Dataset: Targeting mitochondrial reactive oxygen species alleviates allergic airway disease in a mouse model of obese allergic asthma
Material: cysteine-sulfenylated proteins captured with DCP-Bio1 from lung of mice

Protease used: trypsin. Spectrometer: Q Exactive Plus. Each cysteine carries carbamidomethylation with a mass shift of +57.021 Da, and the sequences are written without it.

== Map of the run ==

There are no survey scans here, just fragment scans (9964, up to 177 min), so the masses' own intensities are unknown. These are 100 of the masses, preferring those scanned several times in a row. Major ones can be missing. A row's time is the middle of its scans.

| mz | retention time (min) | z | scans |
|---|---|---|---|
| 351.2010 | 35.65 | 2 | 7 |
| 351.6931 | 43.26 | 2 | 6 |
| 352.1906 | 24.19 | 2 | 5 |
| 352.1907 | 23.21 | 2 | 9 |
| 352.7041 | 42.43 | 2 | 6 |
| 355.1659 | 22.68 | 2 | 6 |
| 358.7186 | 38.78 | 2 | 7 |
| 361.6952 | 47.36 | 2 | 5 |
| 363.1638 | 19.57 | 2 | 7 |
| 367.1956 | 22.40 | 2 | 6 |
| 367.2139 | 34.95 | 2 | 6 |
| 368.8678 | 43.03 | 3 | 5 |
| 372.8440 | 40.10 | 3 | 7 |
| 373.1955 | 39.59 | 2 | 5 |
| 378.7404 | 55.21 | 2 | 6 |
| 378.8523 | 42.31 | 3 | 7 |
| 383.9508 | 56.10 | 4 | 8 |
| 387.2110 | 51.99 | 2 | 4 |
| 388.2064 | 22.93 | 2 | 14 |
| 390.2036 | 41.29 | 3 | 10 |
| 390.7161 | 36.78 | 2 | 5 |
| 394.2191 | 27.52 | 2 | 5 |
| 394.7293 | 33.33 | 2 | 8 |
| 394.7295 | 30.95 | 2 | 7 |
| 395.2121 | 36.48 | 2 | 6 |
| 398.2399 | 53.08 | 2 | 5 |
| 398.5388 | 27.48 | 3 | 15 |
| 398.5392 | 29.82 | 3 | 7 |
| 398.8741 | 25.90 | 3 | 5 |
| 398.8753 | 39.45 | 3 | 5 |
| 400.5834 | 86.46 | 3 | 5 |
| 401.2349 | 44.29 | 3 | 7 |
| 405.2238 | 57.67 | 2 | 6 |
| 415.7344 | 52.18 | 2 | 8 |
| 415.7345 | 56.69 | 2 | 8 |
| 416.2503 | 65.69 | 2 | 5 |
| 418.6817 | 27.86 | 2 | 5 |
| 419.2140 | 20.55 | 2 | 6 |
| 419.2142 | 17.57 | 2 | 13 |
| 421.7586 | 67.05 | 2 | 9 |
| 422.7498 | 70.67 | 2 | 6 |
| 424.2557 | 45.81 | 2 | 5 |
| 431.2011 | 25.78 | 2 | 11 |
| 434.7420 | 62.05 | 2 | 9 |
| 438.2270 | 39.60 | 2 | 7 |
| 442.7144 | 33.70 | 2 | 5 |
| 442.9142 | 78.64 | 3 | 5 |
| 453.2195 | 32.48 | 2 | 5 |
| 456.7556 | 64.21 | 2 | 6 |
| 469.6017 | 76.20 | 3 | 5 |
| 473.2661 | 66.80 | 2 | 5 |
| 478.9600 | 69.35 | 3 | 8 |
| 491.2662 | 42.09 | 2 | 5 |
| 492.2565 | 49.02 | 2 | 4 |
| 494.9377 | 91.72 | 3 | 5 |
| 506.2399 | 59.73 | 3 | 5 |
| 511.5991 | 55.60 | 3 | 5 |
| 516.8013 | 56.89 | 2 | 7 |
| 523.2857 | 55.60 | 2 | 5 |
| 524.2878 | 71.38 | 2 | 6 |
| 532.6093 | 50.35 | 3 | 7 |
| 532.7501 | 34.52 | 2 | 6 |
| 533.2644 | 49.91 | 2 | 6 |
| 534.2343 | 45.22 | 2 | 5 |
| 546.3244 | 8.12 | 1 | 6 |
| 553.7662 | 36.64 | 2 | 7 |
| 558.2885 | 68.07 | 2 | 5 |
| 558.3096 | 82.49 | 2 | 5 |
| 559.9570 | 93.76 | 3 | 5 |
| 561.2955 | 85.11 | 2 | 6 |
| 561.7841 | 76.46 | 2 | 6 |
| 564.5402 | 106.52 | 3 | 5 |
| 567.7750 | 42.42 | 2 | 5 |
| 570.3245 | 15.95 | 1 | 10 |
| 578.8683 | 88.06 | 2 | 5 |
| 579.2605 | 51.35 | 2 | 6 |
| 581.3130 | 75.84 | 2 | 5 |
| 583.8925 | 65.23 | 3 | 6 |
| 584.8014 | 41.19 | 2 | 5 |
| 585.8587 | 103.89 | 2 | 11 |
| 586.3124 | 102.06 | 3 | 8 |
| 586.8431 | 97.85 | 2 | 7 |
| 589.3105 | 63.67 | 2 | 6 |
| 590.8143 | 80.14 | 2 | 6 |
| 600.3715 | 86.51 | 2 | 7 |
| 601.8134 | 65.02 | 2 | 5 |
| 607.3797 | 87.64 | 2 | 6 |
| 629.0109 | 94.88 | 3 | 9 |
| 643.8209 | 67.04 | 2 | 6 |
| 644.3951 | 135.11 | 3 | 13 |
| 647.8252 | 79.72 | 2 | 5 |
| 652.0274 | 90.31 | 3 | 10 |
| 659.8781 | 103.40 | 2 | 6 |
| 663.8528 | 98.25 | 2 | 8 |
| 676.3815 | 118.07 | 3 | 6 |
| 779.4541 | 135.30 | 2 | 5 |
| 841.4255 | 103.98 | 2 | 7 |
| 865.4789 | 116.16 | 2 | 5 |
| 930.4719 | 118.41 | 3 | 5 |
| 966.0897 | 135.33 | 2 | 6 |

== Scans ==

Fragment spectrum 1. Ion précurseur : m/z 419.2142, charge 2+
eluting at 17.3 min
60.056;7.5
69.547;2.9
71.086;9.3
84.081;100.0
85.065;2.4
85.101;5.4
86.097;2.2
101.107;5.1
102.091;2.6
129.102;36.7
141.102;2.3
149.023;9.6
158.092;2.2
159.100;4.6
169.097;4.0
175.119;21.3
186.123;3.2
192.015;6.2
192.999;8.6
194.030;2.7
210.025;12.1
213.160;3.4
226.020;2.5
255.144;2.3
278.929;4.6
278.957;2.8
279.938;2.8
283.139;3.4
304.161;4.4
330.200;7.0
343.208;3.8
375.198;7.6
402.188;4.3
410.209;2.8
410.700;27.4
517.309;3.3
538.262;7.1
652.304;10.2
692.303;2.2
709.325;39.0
Peak labels: 175.119 -> y(1) | 304.161 -> y(2) | 375.198 -> y(3) | 538.262 -> y(4) | 652.304 -> y(5) | 709.325 -> y(6) | 186.123 -> b(2) | 158.092 -> y(1)-NH3 | 692.303 -> y(6)-NH3 | 169.097 -> b(2)-NH3 | 283.139 -> b(3)-NH3 | 101.107 -> a(1) | 410.209 -> prec-H2O++ | 410.700 -> prec-NH3++ | 84.081 -> immonium K-NH3
Call: KGNYAER (99%)

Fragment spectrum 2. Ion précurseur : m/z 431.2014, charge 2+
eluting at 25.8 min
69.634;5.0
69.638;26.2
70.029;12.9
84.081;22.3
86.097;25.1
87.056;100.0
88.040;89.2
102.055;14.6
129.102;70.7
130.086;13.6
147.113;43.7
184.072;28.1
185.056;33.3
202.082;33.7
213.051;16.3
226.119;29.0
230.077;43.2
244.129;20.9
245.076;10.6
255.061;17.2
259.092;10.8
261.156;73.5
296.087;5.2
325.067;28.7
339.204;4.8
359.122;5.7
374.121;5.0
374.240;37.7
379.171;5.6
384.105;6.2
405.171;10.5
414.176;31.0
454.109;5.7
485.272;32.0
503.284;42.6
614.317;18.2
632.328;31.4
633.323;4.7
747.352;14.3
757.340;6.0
Peak labels: 147.113 -> y(1) | 261.156 -> y(2) | 374.240 -> y(3) | 503.284 -> y(4) | 632.328 -> y(5) | 747.352 -> y(6) | 230.077 -> b(2) | 359.122 -> b(3) | 129.102 -> y(1)-H2O | 130.086 -> y(1)-NH3 | 244.129 -> y(2)-NH3 | 485.272 -> y(4)-H2O | 614.317 -> y(5)-H2O | 213.051 -> b(2)-NH3 | 87.056 -> a(1) | 202.082 -> a(2) | 245.076 -> int(DE) | 259.092 -> int(EE) | 374.121 -> int(DEE) | 84.081 -> immonium K-NH3 | 86.097 -> immonium L/I | 88.040 -> immonium D | 102.055 -> immonium E
Call: NDEELNK (99%)

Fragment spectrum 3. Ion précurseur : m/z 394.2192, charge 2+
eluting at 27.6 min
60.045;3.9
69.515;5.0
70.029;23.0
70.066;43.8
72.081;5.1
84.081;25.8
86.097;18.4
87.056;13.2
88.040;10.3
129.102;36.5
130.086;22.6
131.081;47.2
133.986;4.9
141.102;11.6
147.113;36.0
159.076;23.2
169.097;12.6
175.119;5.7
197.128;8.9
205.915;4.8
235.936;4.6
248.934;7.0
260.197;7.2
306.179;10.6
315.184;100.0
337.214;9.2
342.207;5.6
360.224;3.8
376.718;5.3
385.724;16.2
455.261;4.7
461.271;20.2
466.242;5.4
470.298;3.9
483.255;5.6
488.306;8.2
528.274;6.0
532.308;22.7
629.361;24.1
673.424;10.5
Peak labels: 147.113 -> y(1) | 360.224 -> y(4) | 461.271 -> y(5) | 532.308 -> y(6) | 629.361 -> y(7) | 315.184 -> y(7)++ | 159.076 -> b(2) | 129.102 -> y(1)-H2O | 130.086 -> y(1)-NH3 | 306.179 -> y(7)-H2O++ | 60.045 -> a(1) | 131.081 -> a(2) | 141.102 -> int(AP-CO) | 169.097 -> int(AP) | 483.255 -> int(PATGGV) | 70.066 -> immonium P | 72.081 -> immonium V | 84.081 -> immonium K-NH3
Call: SAPATGGVK (99%)

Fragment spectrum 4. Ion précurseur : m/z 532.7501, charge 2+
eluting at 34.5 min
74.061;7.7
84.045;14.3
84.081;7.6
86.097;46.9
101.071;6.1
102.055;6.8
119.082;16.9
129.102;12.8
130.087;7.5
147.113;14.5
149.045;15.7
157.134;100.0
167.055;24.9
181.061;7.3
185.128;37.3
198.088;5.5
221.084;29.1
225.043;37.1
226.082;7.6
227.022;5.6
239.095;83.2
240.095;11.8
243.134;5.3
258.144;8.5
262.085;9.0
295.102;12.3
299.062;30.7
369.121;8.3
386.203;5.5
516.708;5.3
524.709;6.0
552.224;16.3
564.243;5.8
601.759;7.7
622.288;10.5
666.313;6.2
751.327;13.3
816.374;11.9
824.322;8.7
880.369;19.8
Peak labels: 147.113 -> y(1) | 622.288 -> y(5) | 751.327 -> y(6) | 880.369 -> y(7) | 185.128 -> b(2) | 129.102 -> y(1)-H2O | 130.087 -> y(1)-NH3 | 258.144 -> y(2)-NH3 | 386.203 -> y(3)-H2O | 816.374 -> y(7)-CH4SO | 157.134 -> a(2) | 84.045 -> immonium E-H2O | 84.081 -> immonium K-NH3 | 86.097 -> immonium L/I | 101.071 -> immonium Q | 102.055 -> immonium E
Call: ALEEAM(+15.99)EQK (99%)

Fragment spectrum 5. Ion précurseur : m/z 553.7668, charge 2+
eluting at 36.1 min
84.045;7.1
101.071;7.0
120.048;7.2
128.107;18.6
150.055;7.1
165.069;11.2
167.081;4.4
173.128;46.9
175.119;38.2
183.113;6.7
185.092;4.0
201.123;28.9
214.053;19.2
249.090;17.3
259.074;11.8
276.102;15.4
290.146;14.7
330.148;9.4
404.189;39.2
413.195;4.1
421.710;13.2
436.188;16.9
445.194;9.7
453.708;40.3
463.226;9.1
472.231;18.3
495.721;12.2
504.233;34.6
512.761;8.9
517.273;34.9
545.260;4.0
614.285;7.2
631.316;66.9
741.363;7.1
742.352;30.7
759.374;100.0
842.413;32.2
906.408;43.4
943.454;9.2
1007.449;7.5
Peak labels: 175.119 -> y(1) | 290.146 -> y(2) | 404.189 -> y(3) | 517.273 -> y(4) | 631.316 -> y(5) | 759.374 -> y(6) | 906.408 -> y(7) | 453.708 -> y(7)++ | 1007.449 -> y(8) | 504.233 -> y(8)++ | 201.123 -> b(2) | 614.285 -> y(5)-NH3 | 741.363 -> y(6)-H2O | 742.352 -> y(6)-NH3 | 842.413 -> y(7)-CH4SO | 421.710 -> y(7)-CH4SO++ | 445.194 -> y(7)-NH3++ | 943.454 -> y(8)-CH4SO | 472.231 -> y(8)-CH4SO++ | 495.721 -> y(8)-NH3++ | 183.113 -> b(2)-H2O | 330.148 -> b(3)-H2O | 173.128 -> a(2) | 249.090 -> int(TM(+15.99)) | 276.102 -> int(M(+15.99)Q) | 84.045 -> immonium Q-NH3 | 101.071 -> immonium Q
Call: VTM(+15.99)QNLNDR (99%)

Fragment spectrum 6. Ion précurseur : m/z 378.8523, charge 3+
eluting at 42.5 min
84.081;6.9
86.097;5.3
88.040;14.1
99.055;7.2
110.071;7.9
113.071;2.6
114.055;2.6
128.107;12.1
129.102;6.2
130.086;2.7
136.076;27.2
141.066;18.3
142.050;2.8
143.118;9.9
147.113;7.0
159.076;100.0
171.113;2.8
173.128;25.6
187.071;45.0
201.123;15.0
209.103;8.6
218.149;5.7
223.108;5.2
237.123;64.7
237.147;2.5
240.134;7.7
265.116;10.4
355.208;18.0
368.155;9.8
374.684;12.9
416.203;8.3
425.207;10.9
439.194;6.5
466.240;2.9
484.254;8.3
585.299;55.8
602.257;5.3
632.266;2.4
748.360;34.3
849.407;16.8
Peak labels: 147.113 -> y(1) | 218.149 -> y(2) | 355.208 -> y(3) | 484.254 -> y(4) | 585.299 -> y(5) | 748.360 -> y(6) | 374.684 -> y(6)++ | 849.407 -> y(7) | 425.207 -> y(7)++ | 187.071 -> b(2) | 129.102 -> y(1)-H2O | 130.086 -> y(1)-NH3 | 201.123 -> y(2)-NH3 | 466.240 -> y(4)-H2O | 416.203 -> y(7)-H2O++ | 88.040 -> a(1) | 159.076 -> a(2) | 143.118 -> int(AV-CO) | 171.113 -> int(AV) | 209.103 -> int(HA) | 237.123 -> int(TY-CO) | 265.116 -> int(TY) | 368.155 -> int(TEH) | 439.194 -> int(TEHA) | 84.081 -> immonium K-NH3 | 110.071 -> immonium H | 136.076 -> immonium Y
Call: DAVTYTEHAK (99%)

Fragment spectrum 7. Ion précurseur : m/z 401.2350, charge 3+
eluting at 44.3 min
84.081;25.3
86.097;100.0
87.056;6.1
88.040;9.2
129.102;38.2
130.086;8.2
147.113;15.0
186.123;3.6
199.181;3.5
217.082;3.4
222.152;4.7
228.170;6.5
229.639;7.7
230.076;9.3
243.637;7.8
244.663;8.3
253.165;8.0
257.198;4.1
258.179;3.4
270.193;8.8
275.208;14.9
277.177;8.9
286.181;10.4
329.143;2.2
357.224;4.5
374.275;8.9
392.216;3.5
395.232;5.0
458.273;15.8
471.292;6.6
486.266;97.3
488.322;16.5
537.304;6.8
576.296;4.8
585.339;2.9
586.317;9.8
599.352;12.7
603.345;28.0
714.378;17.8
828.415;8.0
Peak labels: 147.113 -> y(1) | 275.208 -> y(2) | 374.275 -> y(3) | 488.322 -> y(4) | 244.663 -> y(4)++ | 603.345 -> y(5) | 270.193 -> b(2) | 357.224 -> b(3) | 486.266 -> b(4) | 243.637 -> b(4)++ | 599.352 -> b(5) | 714.378 -> b(6) | 828.415 -> b(7) | 129.102 -> y(1)-H2O | 130.086 -> y(1)-NH3 | 257.198 -> y(2)-H2O | 258.179 -> y(2)-NH3 | 471.292 -> y(4)-NH3 | 585.339 -> y(5)-H2O | 586.317 -> y(5)-NH3 | 253.165 -> b(2)-NH3 | 458.273 -> a(4) | 395.232 -> prec-H2O+++ | 217.082 -> int(SE) | 228.170 -> int(VK) | 230.076 -> int(DN) | 329.143 -> int(DNV) | 84.081 -> immonium K-NH3 | 86.097 -> immonium L/I | 87.056 -> immonium N | 88.040 -> immonium D
Call: LRSEIDNVKK (99%)

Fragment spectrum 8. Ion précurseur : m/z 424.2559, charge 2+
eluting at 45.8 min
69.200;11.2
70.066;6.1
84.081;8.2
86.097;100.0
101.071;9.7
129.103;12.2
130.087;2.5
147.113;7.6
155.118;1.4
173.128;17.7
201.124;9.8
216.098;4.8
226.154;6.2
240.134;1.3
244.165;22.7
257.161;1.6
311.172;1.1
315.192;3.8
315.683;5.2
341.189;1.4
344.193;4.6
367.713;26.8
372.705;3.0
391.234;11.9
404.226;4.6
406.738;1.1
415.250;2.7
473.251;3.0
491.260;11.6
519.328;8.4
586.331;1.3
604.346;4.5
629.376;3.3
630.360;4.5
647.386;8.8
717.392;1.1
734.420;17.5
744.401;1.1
Peak labels: 147.113 -> y(1) | 244.165 -> y(2) | 391.234 -> y(3) | 519.328 -> y(4) | 647.386 -> y(5) | 734.420 -> y(6) | 367.713 -> y(6)++ | 201.124 -> b(2) | 604.346 -> b(5) | 129.103 -> y(1)-H2O | 130.087 -> y(1)-NH3 | 226.154 -> y(2)-H2O | 630.360 -> y(5)-NH3 | 315.683 -> y(5)-NH3++ | 717.392 -> y(6)-NH3 | 311.172 -> b(3)-H2O | 586.331 -> b(5)-H2O | 173.128 -> a(2) | 415.250 -> prec-H2O++ | 216.098 -> int(SQ) | 257.161 -> int(QK) | 344.193 -> int(SQK) | 404.226 -> int(QKF) | 491.260 -> int(SQKF) | 70.066 -> immonium P | 84.081 -> immonium K-NH3 | 86.097 -> immonium L/I | 101.071 -> immonium Q
Call: LSQKFPK (99%)

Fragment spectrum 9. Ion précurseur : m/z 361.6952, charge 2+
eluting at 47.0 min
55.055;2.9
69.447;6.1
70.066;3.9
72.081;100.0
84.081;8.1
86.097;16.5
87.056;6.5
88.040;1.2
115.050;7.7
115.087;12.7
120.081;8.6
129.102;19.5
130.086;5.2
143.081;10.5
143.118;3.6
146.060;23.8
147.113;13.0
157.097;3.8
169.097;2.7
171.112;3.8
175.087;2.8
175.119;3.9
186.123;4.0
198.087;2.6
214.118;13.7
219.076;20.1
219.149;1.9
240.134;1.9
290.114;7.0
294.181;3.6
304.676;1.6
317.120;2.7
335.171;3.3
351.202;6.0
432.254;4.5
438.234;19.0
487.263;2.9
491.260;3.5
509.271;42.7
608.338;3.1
Peak labels: 147.113 -> y(1) | 294.181 -> y(2) | 351.202 -> y(3) | 438.234 -> y(4) | 509.271 -> y(5) | 608.338 -> y(6) | 304.676 -> y(6)++ | 115.050 -> b(2) | 214.118 -> b(3) | 129.102 -> y(1)-H2O | 130.086 -> y(1)-NH3 | 491.260 -> y(5)-H2O | 87.056 -> a(2) | 186.123 -> a(3) | 143.118 -> int(VA-CO) | 157.097 -> int(GV) | 171.112 -> int(VA) | 72.081 -> immonium V | 84.081 -> immonium K-NH3 | 120.081 -> immonium F
Call: GGVASGFK (99%)

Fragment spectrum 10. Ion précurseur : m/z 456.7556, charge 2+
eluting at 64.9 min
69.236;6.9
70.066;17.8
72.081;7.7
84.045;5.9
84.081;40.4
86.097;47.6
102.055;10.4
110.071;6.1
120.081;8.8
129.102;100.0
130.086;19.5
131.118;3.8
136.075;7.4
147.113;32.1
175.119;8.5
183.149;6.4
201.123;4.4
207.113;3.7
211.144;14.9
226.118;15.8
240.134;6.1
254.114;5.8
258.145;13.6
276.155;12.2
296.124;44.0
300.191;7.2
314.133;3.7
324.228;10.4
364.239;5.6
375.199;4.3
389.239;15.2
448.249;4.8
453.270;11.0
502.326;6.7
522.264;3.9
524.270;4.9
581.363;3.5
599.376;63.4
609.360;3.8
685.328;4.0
Peak labels: 147.113 -> y(1) | 276.155 -> y(2) | 389.239 -> y(3) | 502.326 -> y(4) | 599.376 -> y(5) | 300.191 -> y(5)++ | 314.133 -> b(3) | 524.270 -> b(5) | 129.102 -> y(1)-H2O | 130.086 -> y(1)-NH3 | 258.145 -> y(2)-H2O | 581.363 -> y(5)-H2O | 296.124 -> b(3)-H2O | 102.055 -> a(1) | 183.149 -> int(PL-CO) | 211.144 -> int(PL) | 324.228 -> int(PLL) | 453.270 -> int(PLLE) | 70.066 -> immonium P | 84.045 -> immonium E-H2O | 84.081 -> immonium K-NH3 | 86.097 -> immonium L/I
Call: EPSPLLEK (99%)

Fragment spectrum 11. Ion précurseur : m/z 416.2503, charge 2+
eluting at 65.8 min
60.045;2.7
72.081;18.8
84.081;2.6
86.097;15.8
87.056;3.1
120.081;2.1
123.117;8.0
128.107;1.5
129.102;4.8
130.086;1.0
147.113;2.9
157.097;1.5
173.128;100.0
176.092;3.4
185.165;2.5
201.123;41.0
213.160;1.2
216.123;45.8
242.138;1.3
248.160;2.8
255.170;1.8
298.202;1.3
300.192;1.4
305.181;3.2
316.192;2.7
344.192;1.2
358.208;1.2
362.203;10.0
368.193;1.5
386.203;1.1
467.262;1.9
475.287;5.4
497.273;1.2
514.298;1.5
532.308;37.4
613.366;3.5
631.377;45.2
Peak labels: 147.113 -> y(1) | 248.160 -> y(2) | 305.181 -> y(3) | 362.203 -> y(4) | 475.287 -> y(5) | 532.308 -> y(6) | 631.377 -> y(7) | 316.192 -> y(7)++ | 201.123 -> b(2) | 300.192 -> b(3) | 129.102 -> y(1)-H2O | 130.086 -> y(1)-NH3 | 344.192 -> y(4)-H2O | 514.298 -> y(6)-H2O | 613.366 -> y(7)-H2O | 60.045 -> a(1) | 173.128 -> a(2) | 157.097 -> int(VG) | 185.165 -> int(LV-CO) | 213.160 -> int(LV) | 72.081 -> immonium V | 84.081 -> immonium K-NH3 | 86.097 -> immonium L/I
Call: SLVGLGGTK (99%)

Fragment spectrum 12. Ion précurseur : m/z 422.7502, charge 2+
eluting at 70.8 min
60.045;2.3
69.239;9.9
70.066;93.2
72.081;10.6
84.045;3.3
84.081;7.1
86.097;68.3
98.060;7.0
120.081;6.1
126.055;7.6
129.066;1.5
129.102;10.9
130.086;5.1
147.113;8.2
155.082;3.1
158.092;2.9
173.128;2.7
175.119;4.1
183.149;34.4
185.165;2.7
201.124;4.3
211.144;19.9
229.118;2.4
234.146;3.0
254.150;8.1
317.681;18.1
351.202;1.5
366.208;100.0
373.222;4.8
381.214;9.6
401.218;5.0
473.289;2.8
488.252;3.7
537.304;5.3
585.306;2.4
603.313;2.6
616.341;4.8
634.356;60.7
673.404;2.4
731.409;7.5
Peak labels: 147.113 -> y(1) | 234.146 -> y(2) | 381.214 -> y(3) | 537.304 -> y(5) | 634.356 -> y(6) | 317.681 -> y(6)++ | 731.409 -> y(7) | 366.208 -> y(7)++ | 211.144 -> b(2) | 129.102 -> y(1)-H2O | 130.086 -> y(1)-NH3 | 616.341 -> y(6)-H2O | 183.149 -> a(2) | 155.082 -> int(PG) | 254.150 -> int(PGV) | 351.202 -> int(PPGV) | 401.218 -> int(PGVF) | 488.252 -> int(PGVFS) | 585.306 -> int(PPGVFS) | 60.045 -> immonium S | 70.066 -> immonium P | 72.081 -> immonium V | 84.081 -> immonium K-NH3 | 86.097 -> immonium L/I | 120.081 -> immonium F
Call: IPPGVFSK (99%)

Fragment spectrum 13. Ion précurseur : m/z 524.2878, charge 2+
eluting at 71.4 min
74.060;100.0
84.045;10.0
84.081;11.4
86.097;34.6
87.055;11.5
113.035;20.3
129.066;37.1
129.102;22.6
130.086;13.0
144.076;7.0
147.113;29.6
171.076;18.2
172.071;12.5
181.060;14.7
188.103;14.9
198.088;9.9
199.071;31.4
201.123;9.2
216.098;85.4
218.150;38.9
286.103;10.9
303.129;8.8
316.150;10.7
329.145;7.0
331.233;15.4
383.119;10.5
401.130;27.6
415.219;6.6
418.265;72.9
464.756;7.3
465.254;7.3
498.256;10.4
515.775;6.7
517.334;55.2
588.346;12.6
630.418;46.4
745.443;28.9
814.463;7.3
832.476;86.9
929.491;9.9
Peak labels: 147.113 -> y(1) | 218.150 -> y(2) | 331.233 -> y(3) | 418.265 -> y(4) | 517.334 -> y(5) | 630.418 -> y(6) | 745.443 -> y(7) | 832.476 -> y(8) | 216.098 -> b(2) | 303.129 -> b(3) | 129.102 -> y(1)-H2O | 130.086 -> y(1)-NH3 | 201.123 -> y(2)-NH3 | 814.463 -> y(8)-H2O | 929.491 -> y(9)-NH3 | 464.756 -> y(9)-H2O++ | 465.254 -> y(9)-NH3++ | 198.088 -> b(2)-H2O | 199.071 -> b(2)-NH3 | 286.103 -> b(3)-NH3 | 401.130 -> b(4)-NH3 | 74.060 -> a(1) | 188.103 -> a(2) | 515.775 -> prec-NH3++ | 316.150 -> int(SDL) | 415.219 -> int(SDLV) | 84.081 -> immonium K-NH3 | 86.097 -> immonium L/I | 87.055 -> immonium N
Call: TNSDLVSLAK (99%)

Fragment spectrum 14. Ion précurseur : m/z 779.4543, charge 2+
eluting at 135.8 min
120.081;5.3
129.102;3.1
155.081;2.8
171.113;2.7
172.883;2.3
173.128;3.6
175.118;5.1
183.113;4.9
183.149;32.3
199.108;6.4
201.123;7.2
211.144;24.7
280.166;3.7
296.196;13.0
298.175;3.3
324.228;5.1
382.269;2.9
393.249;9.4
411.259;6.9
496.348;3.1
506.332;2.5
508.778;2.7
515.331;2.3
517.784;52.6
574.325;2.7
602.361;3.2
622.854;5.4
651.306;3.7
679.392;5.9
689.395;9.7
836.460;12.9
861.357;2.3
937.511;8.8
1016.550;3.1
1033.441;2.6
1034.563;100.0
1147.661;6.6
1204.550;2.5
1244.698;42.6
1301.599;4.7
Peak labels: 175.118 -> y(1) | 515.331 -> y(4) | 602.361 -> y(5) | 689.395 -> y(6) | 836.460 -> y(7) | 937.511 -> y(8) | 1034.563 -> y(9) | 517.784 -> y(9)++ | 1147.661 -> y(10) | 574.325 -> y(10)++ | 1244.698 -> y(11) | 622.854 -> y(11)++ | 679.392 -> y(12)++ | 201.123 -> b(2) | 411.259 -> b(4) | 1016.550 -> y(9)-H2O | 508.778 -> y(9)-H2O++ | 183.113 -> b(2)-H2O | 296.196 -> b(3)-H2O | 393.249 -> b(4)-H2O | 506.332 -> b(5)-H2O | 173.128 -> a(2) | 171.113 -> int(PT-CO) | 183.149 -> int(LP-CO) | 199.108 -> int(PT) | 211.144 -> int(LP) | 280.166 -> int(SLP-H2O) | 298.175 -> int(SLP) | 324.228 -> int(LPL) | 120.081 -> immonium F
Call: ISLPLPTFSSLNLR (99%)

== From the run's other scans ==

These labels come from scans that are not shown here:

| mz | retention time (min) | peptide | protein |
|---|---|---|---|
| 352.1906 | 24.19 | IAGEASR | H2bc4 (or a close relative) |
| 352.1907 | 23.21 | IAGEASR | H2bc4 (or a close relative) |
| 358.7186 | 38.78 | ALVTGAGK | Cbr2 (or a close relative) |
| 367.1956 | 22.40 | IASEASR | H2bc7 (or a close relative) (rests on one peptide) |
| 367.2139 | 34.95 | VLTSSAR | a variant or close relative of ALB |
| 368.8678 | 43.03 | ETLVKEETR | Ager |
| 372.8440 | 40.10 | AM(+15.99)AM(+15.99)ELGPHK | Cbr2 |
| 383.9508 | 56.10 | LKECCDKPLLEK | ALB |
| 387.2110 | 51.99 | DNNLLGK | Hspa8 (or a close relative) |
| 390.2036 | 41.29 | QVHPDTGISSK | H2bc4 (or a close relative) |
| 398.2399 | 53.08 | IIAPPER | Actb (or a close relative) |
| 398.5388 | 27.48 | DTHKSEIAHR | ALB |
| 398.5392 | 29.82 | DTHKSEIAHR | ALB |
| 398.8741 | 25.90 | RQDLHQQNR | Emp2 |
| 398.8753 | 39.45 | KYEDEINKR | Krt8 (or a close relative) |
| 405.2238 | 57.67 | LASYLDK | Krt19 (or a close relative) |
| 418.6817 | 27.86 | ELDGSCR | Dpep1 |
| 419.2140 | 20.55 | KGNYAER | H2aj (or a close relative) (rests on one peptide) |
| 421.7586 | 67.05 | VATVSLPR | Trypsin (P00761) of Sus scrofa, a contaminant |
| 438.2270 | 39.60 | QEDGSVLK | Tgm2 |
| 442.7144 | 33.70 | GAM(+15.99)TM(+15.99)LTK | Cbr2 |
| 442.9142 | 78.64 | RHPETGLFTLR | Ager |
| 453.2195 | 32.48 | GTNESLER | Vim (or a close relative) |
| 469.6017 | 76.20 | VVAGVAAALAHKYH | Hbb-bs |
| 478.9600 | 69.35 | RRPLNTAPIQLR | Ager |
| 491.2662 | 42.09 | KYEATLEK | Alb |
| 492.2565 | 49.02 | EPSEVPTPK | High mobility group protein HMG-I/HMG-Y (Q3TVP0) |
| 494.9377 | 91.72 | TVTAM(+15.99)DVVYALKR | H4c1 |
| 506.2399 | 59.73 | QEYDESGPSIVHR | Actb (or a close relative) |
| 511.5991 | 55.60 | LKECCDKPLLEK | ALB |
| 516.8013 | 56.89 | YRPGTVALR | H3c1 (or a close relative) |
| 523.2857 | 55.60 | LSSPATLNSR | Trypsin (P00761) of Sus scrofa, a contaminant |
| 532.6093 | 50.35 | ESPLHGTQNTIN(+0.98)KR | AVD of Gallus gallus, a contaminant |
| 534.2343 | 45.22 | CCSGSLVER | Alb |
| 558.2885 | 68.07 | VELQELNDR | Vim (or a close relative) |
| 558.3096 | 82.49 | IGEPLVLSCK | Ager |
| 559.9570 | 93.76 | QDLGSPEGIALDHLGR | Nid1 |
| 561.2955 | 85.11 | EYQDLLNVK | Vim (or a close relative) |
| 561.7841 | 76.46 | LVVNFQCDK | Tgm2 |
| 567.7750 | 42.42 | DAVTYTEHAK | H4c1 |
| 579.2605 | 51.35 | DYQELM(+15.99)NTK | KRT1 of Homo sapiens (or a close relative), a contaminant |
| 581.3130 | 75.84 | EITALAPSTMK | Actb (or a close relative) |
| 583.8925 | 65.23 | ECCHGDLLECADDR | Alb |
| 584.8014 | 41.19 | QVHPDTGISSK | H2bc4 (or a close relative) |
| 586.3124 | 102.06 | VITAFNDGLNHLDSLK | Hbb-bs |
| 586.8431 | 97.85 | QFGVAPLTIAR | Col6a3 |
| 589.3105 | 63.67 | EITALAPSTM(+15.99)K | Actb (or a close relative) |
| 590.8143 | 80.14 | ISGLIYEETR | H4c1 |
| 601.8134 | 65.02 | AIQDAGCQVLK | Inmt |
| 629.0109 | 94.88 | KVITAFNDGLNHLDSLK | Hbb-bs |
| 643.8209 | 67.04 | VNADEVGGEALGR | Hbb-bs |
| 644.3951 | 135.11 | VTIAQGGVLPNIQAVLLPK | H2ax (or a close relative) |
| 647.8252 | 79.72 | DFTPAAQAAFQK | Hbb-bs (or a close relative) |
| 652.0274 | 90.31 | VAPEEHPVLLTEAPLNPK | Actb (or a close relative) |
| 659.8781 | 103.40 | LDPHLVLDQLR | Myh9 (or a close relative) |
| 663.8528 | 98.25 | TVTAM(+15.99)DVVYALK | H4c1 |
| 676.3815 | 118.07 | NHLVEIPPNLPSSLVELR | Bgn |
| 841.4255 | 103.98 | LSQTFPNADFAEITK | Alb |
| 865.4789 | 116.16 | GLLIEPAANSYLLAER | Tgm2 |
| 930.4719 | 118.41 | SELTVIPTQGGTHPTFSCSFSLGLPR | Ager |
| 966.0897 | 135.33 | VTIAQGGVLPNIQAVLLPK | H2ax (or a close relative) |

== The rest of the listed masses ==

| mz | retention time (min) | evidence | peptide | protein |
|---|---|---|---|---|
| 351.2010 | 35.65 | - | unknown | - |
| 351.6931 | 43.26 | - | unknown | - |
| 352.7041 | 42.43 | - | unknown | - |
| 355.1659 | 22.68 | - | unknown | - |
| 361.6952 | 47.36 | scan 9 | GGVASGFK | Gsn |
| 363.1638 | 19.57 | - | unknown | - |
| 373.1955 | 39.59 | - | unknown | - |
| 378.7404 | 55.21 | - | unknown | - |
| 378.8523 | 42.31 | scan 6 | DAVTYTEHAK | H4c1 |
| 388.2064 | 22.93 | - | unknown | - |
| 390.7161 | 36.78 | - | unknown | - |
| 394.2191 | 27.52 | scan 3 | SAPATGGVK | H3c1 (or a close relative) |
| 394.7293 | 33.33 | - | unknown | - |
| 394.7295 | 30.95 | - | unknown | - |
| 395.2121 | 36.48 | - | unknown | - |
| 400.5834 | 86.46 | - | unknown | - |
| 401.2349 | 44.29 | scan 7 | LRSEIDNVKK | Krt5 (or a close relative), a contaminant |
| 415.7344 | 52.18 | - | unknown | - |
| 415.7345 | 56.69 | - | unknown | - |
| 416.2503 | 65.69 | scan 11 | SLVGLGGTK | KRT2 of Homo sapiens (or a close relative), a contaminant |
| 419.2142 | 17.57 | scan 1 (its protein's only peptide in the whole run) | KGNYAER | H2aj (or a close relative) (rests on one peptide) |
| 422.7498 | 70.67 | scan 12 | IPPGVFSK | Prelp |
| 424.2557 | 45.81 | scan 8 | LSQKFPK | ALB (or a close relative) |
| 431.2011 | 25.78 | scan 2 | NDEELNK | H2ax (or a close relative) |
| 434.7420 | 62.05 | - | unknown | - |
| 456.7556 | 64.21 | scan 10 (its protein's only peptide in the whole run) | EPSPLLEK | Pbrm1 (rests on one peptide) |
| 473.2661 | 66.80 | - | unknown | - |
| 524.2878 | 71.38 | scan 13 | TNSDLVSLAK | Cbr2 |
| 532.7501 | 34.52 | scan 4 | ALEEAM(+15.99)EQK | Myh9 |
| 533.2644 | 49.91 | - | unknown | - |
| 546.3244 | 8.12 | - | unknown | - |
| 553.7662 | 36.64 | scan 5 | VTM(+15.99)QNLNDR | KRT14 of Homo sapiens (or a close relative), a contaminant |
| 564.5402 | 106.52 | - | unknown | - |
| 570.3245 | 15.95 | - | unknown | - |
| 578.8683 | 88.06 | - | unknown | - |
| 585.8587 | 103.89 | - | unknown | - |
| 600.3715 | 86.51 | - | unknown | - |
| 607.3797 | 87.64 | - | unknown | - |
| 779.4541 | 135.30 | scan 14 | ISLPLPTFSSLNLR | Vim |

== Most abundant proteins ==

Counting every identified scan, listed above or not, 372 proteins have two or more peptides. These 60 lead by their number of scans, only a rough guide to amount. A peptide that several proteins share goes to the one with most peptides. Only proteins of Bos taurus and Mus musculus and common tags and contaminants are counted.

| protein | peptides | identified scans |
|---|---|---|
| Myosin-9 (Myh9, Q8VDD5) | 103 | 259 |
| Albumin (ALB, P02769, Bos taurus) | 38 | 245 |
| Myosin-14 (Myh14, Q6URW6) | 111 | 230 |
| Albumin (Alb, P07724) | 40 | 176 |
| Vimentin (Vim, P20152) | 48 | 164 |
| Spectrin alpha chain, non-erythrocytic 1 (Sptan1, P16546) | 92 | 152 |
| Collagen, type VI, alpha 3 (Col6a3, J3QQ16) | 76 | 152 |
| Actin, cytoplasmic 1 (Actb, P60710) | 21 | 123 |
| Spectrin beta chain, non-erythrocytic 1 (Sptbn1, Q62261) | 72 | 118 |
| Histone H2B type 1-C/E/G (H2bc4, Q6ZWY9) (or a close relative) | 13 | 107 |
| Beta-globin (Hbb-bs, A8DUK4) | 14 | 96 |
| Myosin-10 (Myh10, Q61879) | 63 | 94 |
| Laminin subunit beta-2 (Lamb2, Q61292) | 47 | 89 |
| Histone H4 (H4c1, P62806) | 10 | 86 |
| Prelamin-A/C (Lmna, P48678) | 40 | 80 |
| Laminin subunit gamma-1 (Lamc1, P02468) | 47 | 78 |
| Advanced glycosylation end product-specific receptor (Ager, Q62151) | 14 | 73 |
| Protein-glutamine gamma-glutamyltransferase 2 (Tgm2, P21981) | 30 | 69 |
| Nidogen-1 (Nid1, P10493) | 32 | 63 |
| Histone H2AX (H2ax, P27661) | 9 | 62 |
| Avidin (AVD, P02701, Gallus gallus), a common contaminant | 5 | 62 |
| Plectin (Plec, Q9QXS1) | 56 | 61 |
| Carbonyl reductase [NADPH] 2 (Cbr2, P08074) | 12 | 59 |
| Basement membrane-specific heparan sulfate proteoglycan core protein (Hspg2, Q05793) | 42 | 56 |
| Keratin, type I cytoskeletal 19 (Krt19, P19001) | 25 | 56 |
| Histone H1.2 (H1-2, P15864) | 15 | 56 |
| Moesin (Msn, P26041) | 28 | 55 |
| Hemoglobin subunit alpha (Hba, P01942) | 11 | 50 |
| Ubiquitin-ribosomal protein eS31 fusion protein (Rps27a, P62983) (or a close relative) | 5 | 49 |
| Keratin, type II cytoskeletal 8 (Krt8, P11679) | 26 | 47 |
| Keratin, type II cytoskeletal 1 (KRT1, P04264, Homo sapiens), a common contaminant | 15 | 47 |
| Collagen alpha-1(VI) chain (Col6a1, Q04857) | 23 | 46 |
| Laminin subunit alpha-5 (Lama5, Q61001) | 29 | 43 |
| Tubulin beta-4B chain (Tubb4b, P68372) | 16 | 42 |
| Gelsolin (Gsn, P13020) | 18 | 41 |
| Keratin, type II cytoskeletal 5 (Krt5, Q922U2), a common contaminant | 15 | 41 |
| Laminin subunit beta-3 (Lamb3, Q61087) | 30 | 40 |
| Keratin, type II cytoskeletal 7 (Krt7, Q9DCV7) | 22 | 37 |
| Tubulin alpha-1A chain (Tuba1a, P68369) (or a close relative) | 13 | 36 |
| Collagen alpha-2(VI) chain (Col6a2, Q02788) | 20 | 35 |
| Biglycan (Bgn, P28653) | 12 | 34 |
| Heat shock cognate 71 kDa protein (Hspa8, P63017) | 20 | 33 |
| Laminin subunit gamma-2 (Lamc2, G5E874) | 21 | 32 |
| Tropomyosin alpha-1 chain (Tpm1, P58771) | 18 | 32 |
| Periostin (Postn, Q62009) | 17 | 32 |
| Lamin-B1 (Lmnb1, P14733) | 22 | 31 |
| Peroxiredoxin-6 (Prdx6, O08709) | 13 | 31 |
| Aldehyde dehydrogenase 1A1 (Aldh1a1, P24549) | 18 | 30 |
| Laminin subunit alpha-3 (Lama3, Q61789) | 24 | 29 |
| Myosin light polypeptide 6 (Myl6, Q60605) | 9 | 28 |
| Alpha-actinin-4 (Actn4, P57780) | 19 | 27 |
| Desmin (Des, P31001) | 17 | 27 |
| Trypsin (P00761, Sus scrofa), a common contaminant | 4 | 27 |
| Unconventional myosin-Ic (Myo1c, Q9WTI7) | 22 | 26 |
| Keratin, type I cytoskeletal 14 (KRT14, P02533, Homo sapiens), a common contaminant | 12 | 26 |
| Prolargin (Prelp, Q9JK53) | 11 | 25 |
| Histone H3.1 (H3c1, P68433) (or a close relative) | 6 | 25 |
| Ras GTPase-activating-like protein IQGAP1 (Iqgap1, Q9JKF1) | 17 | 24 |
| Keratin, type I cytoskeletal 10 (KRT10, P13645, Homo sapiens), a common contaminant | 9 | 24 |
| Clathrin heavy chain 1 (Cltc, Q68FD5) | 17 | 23 |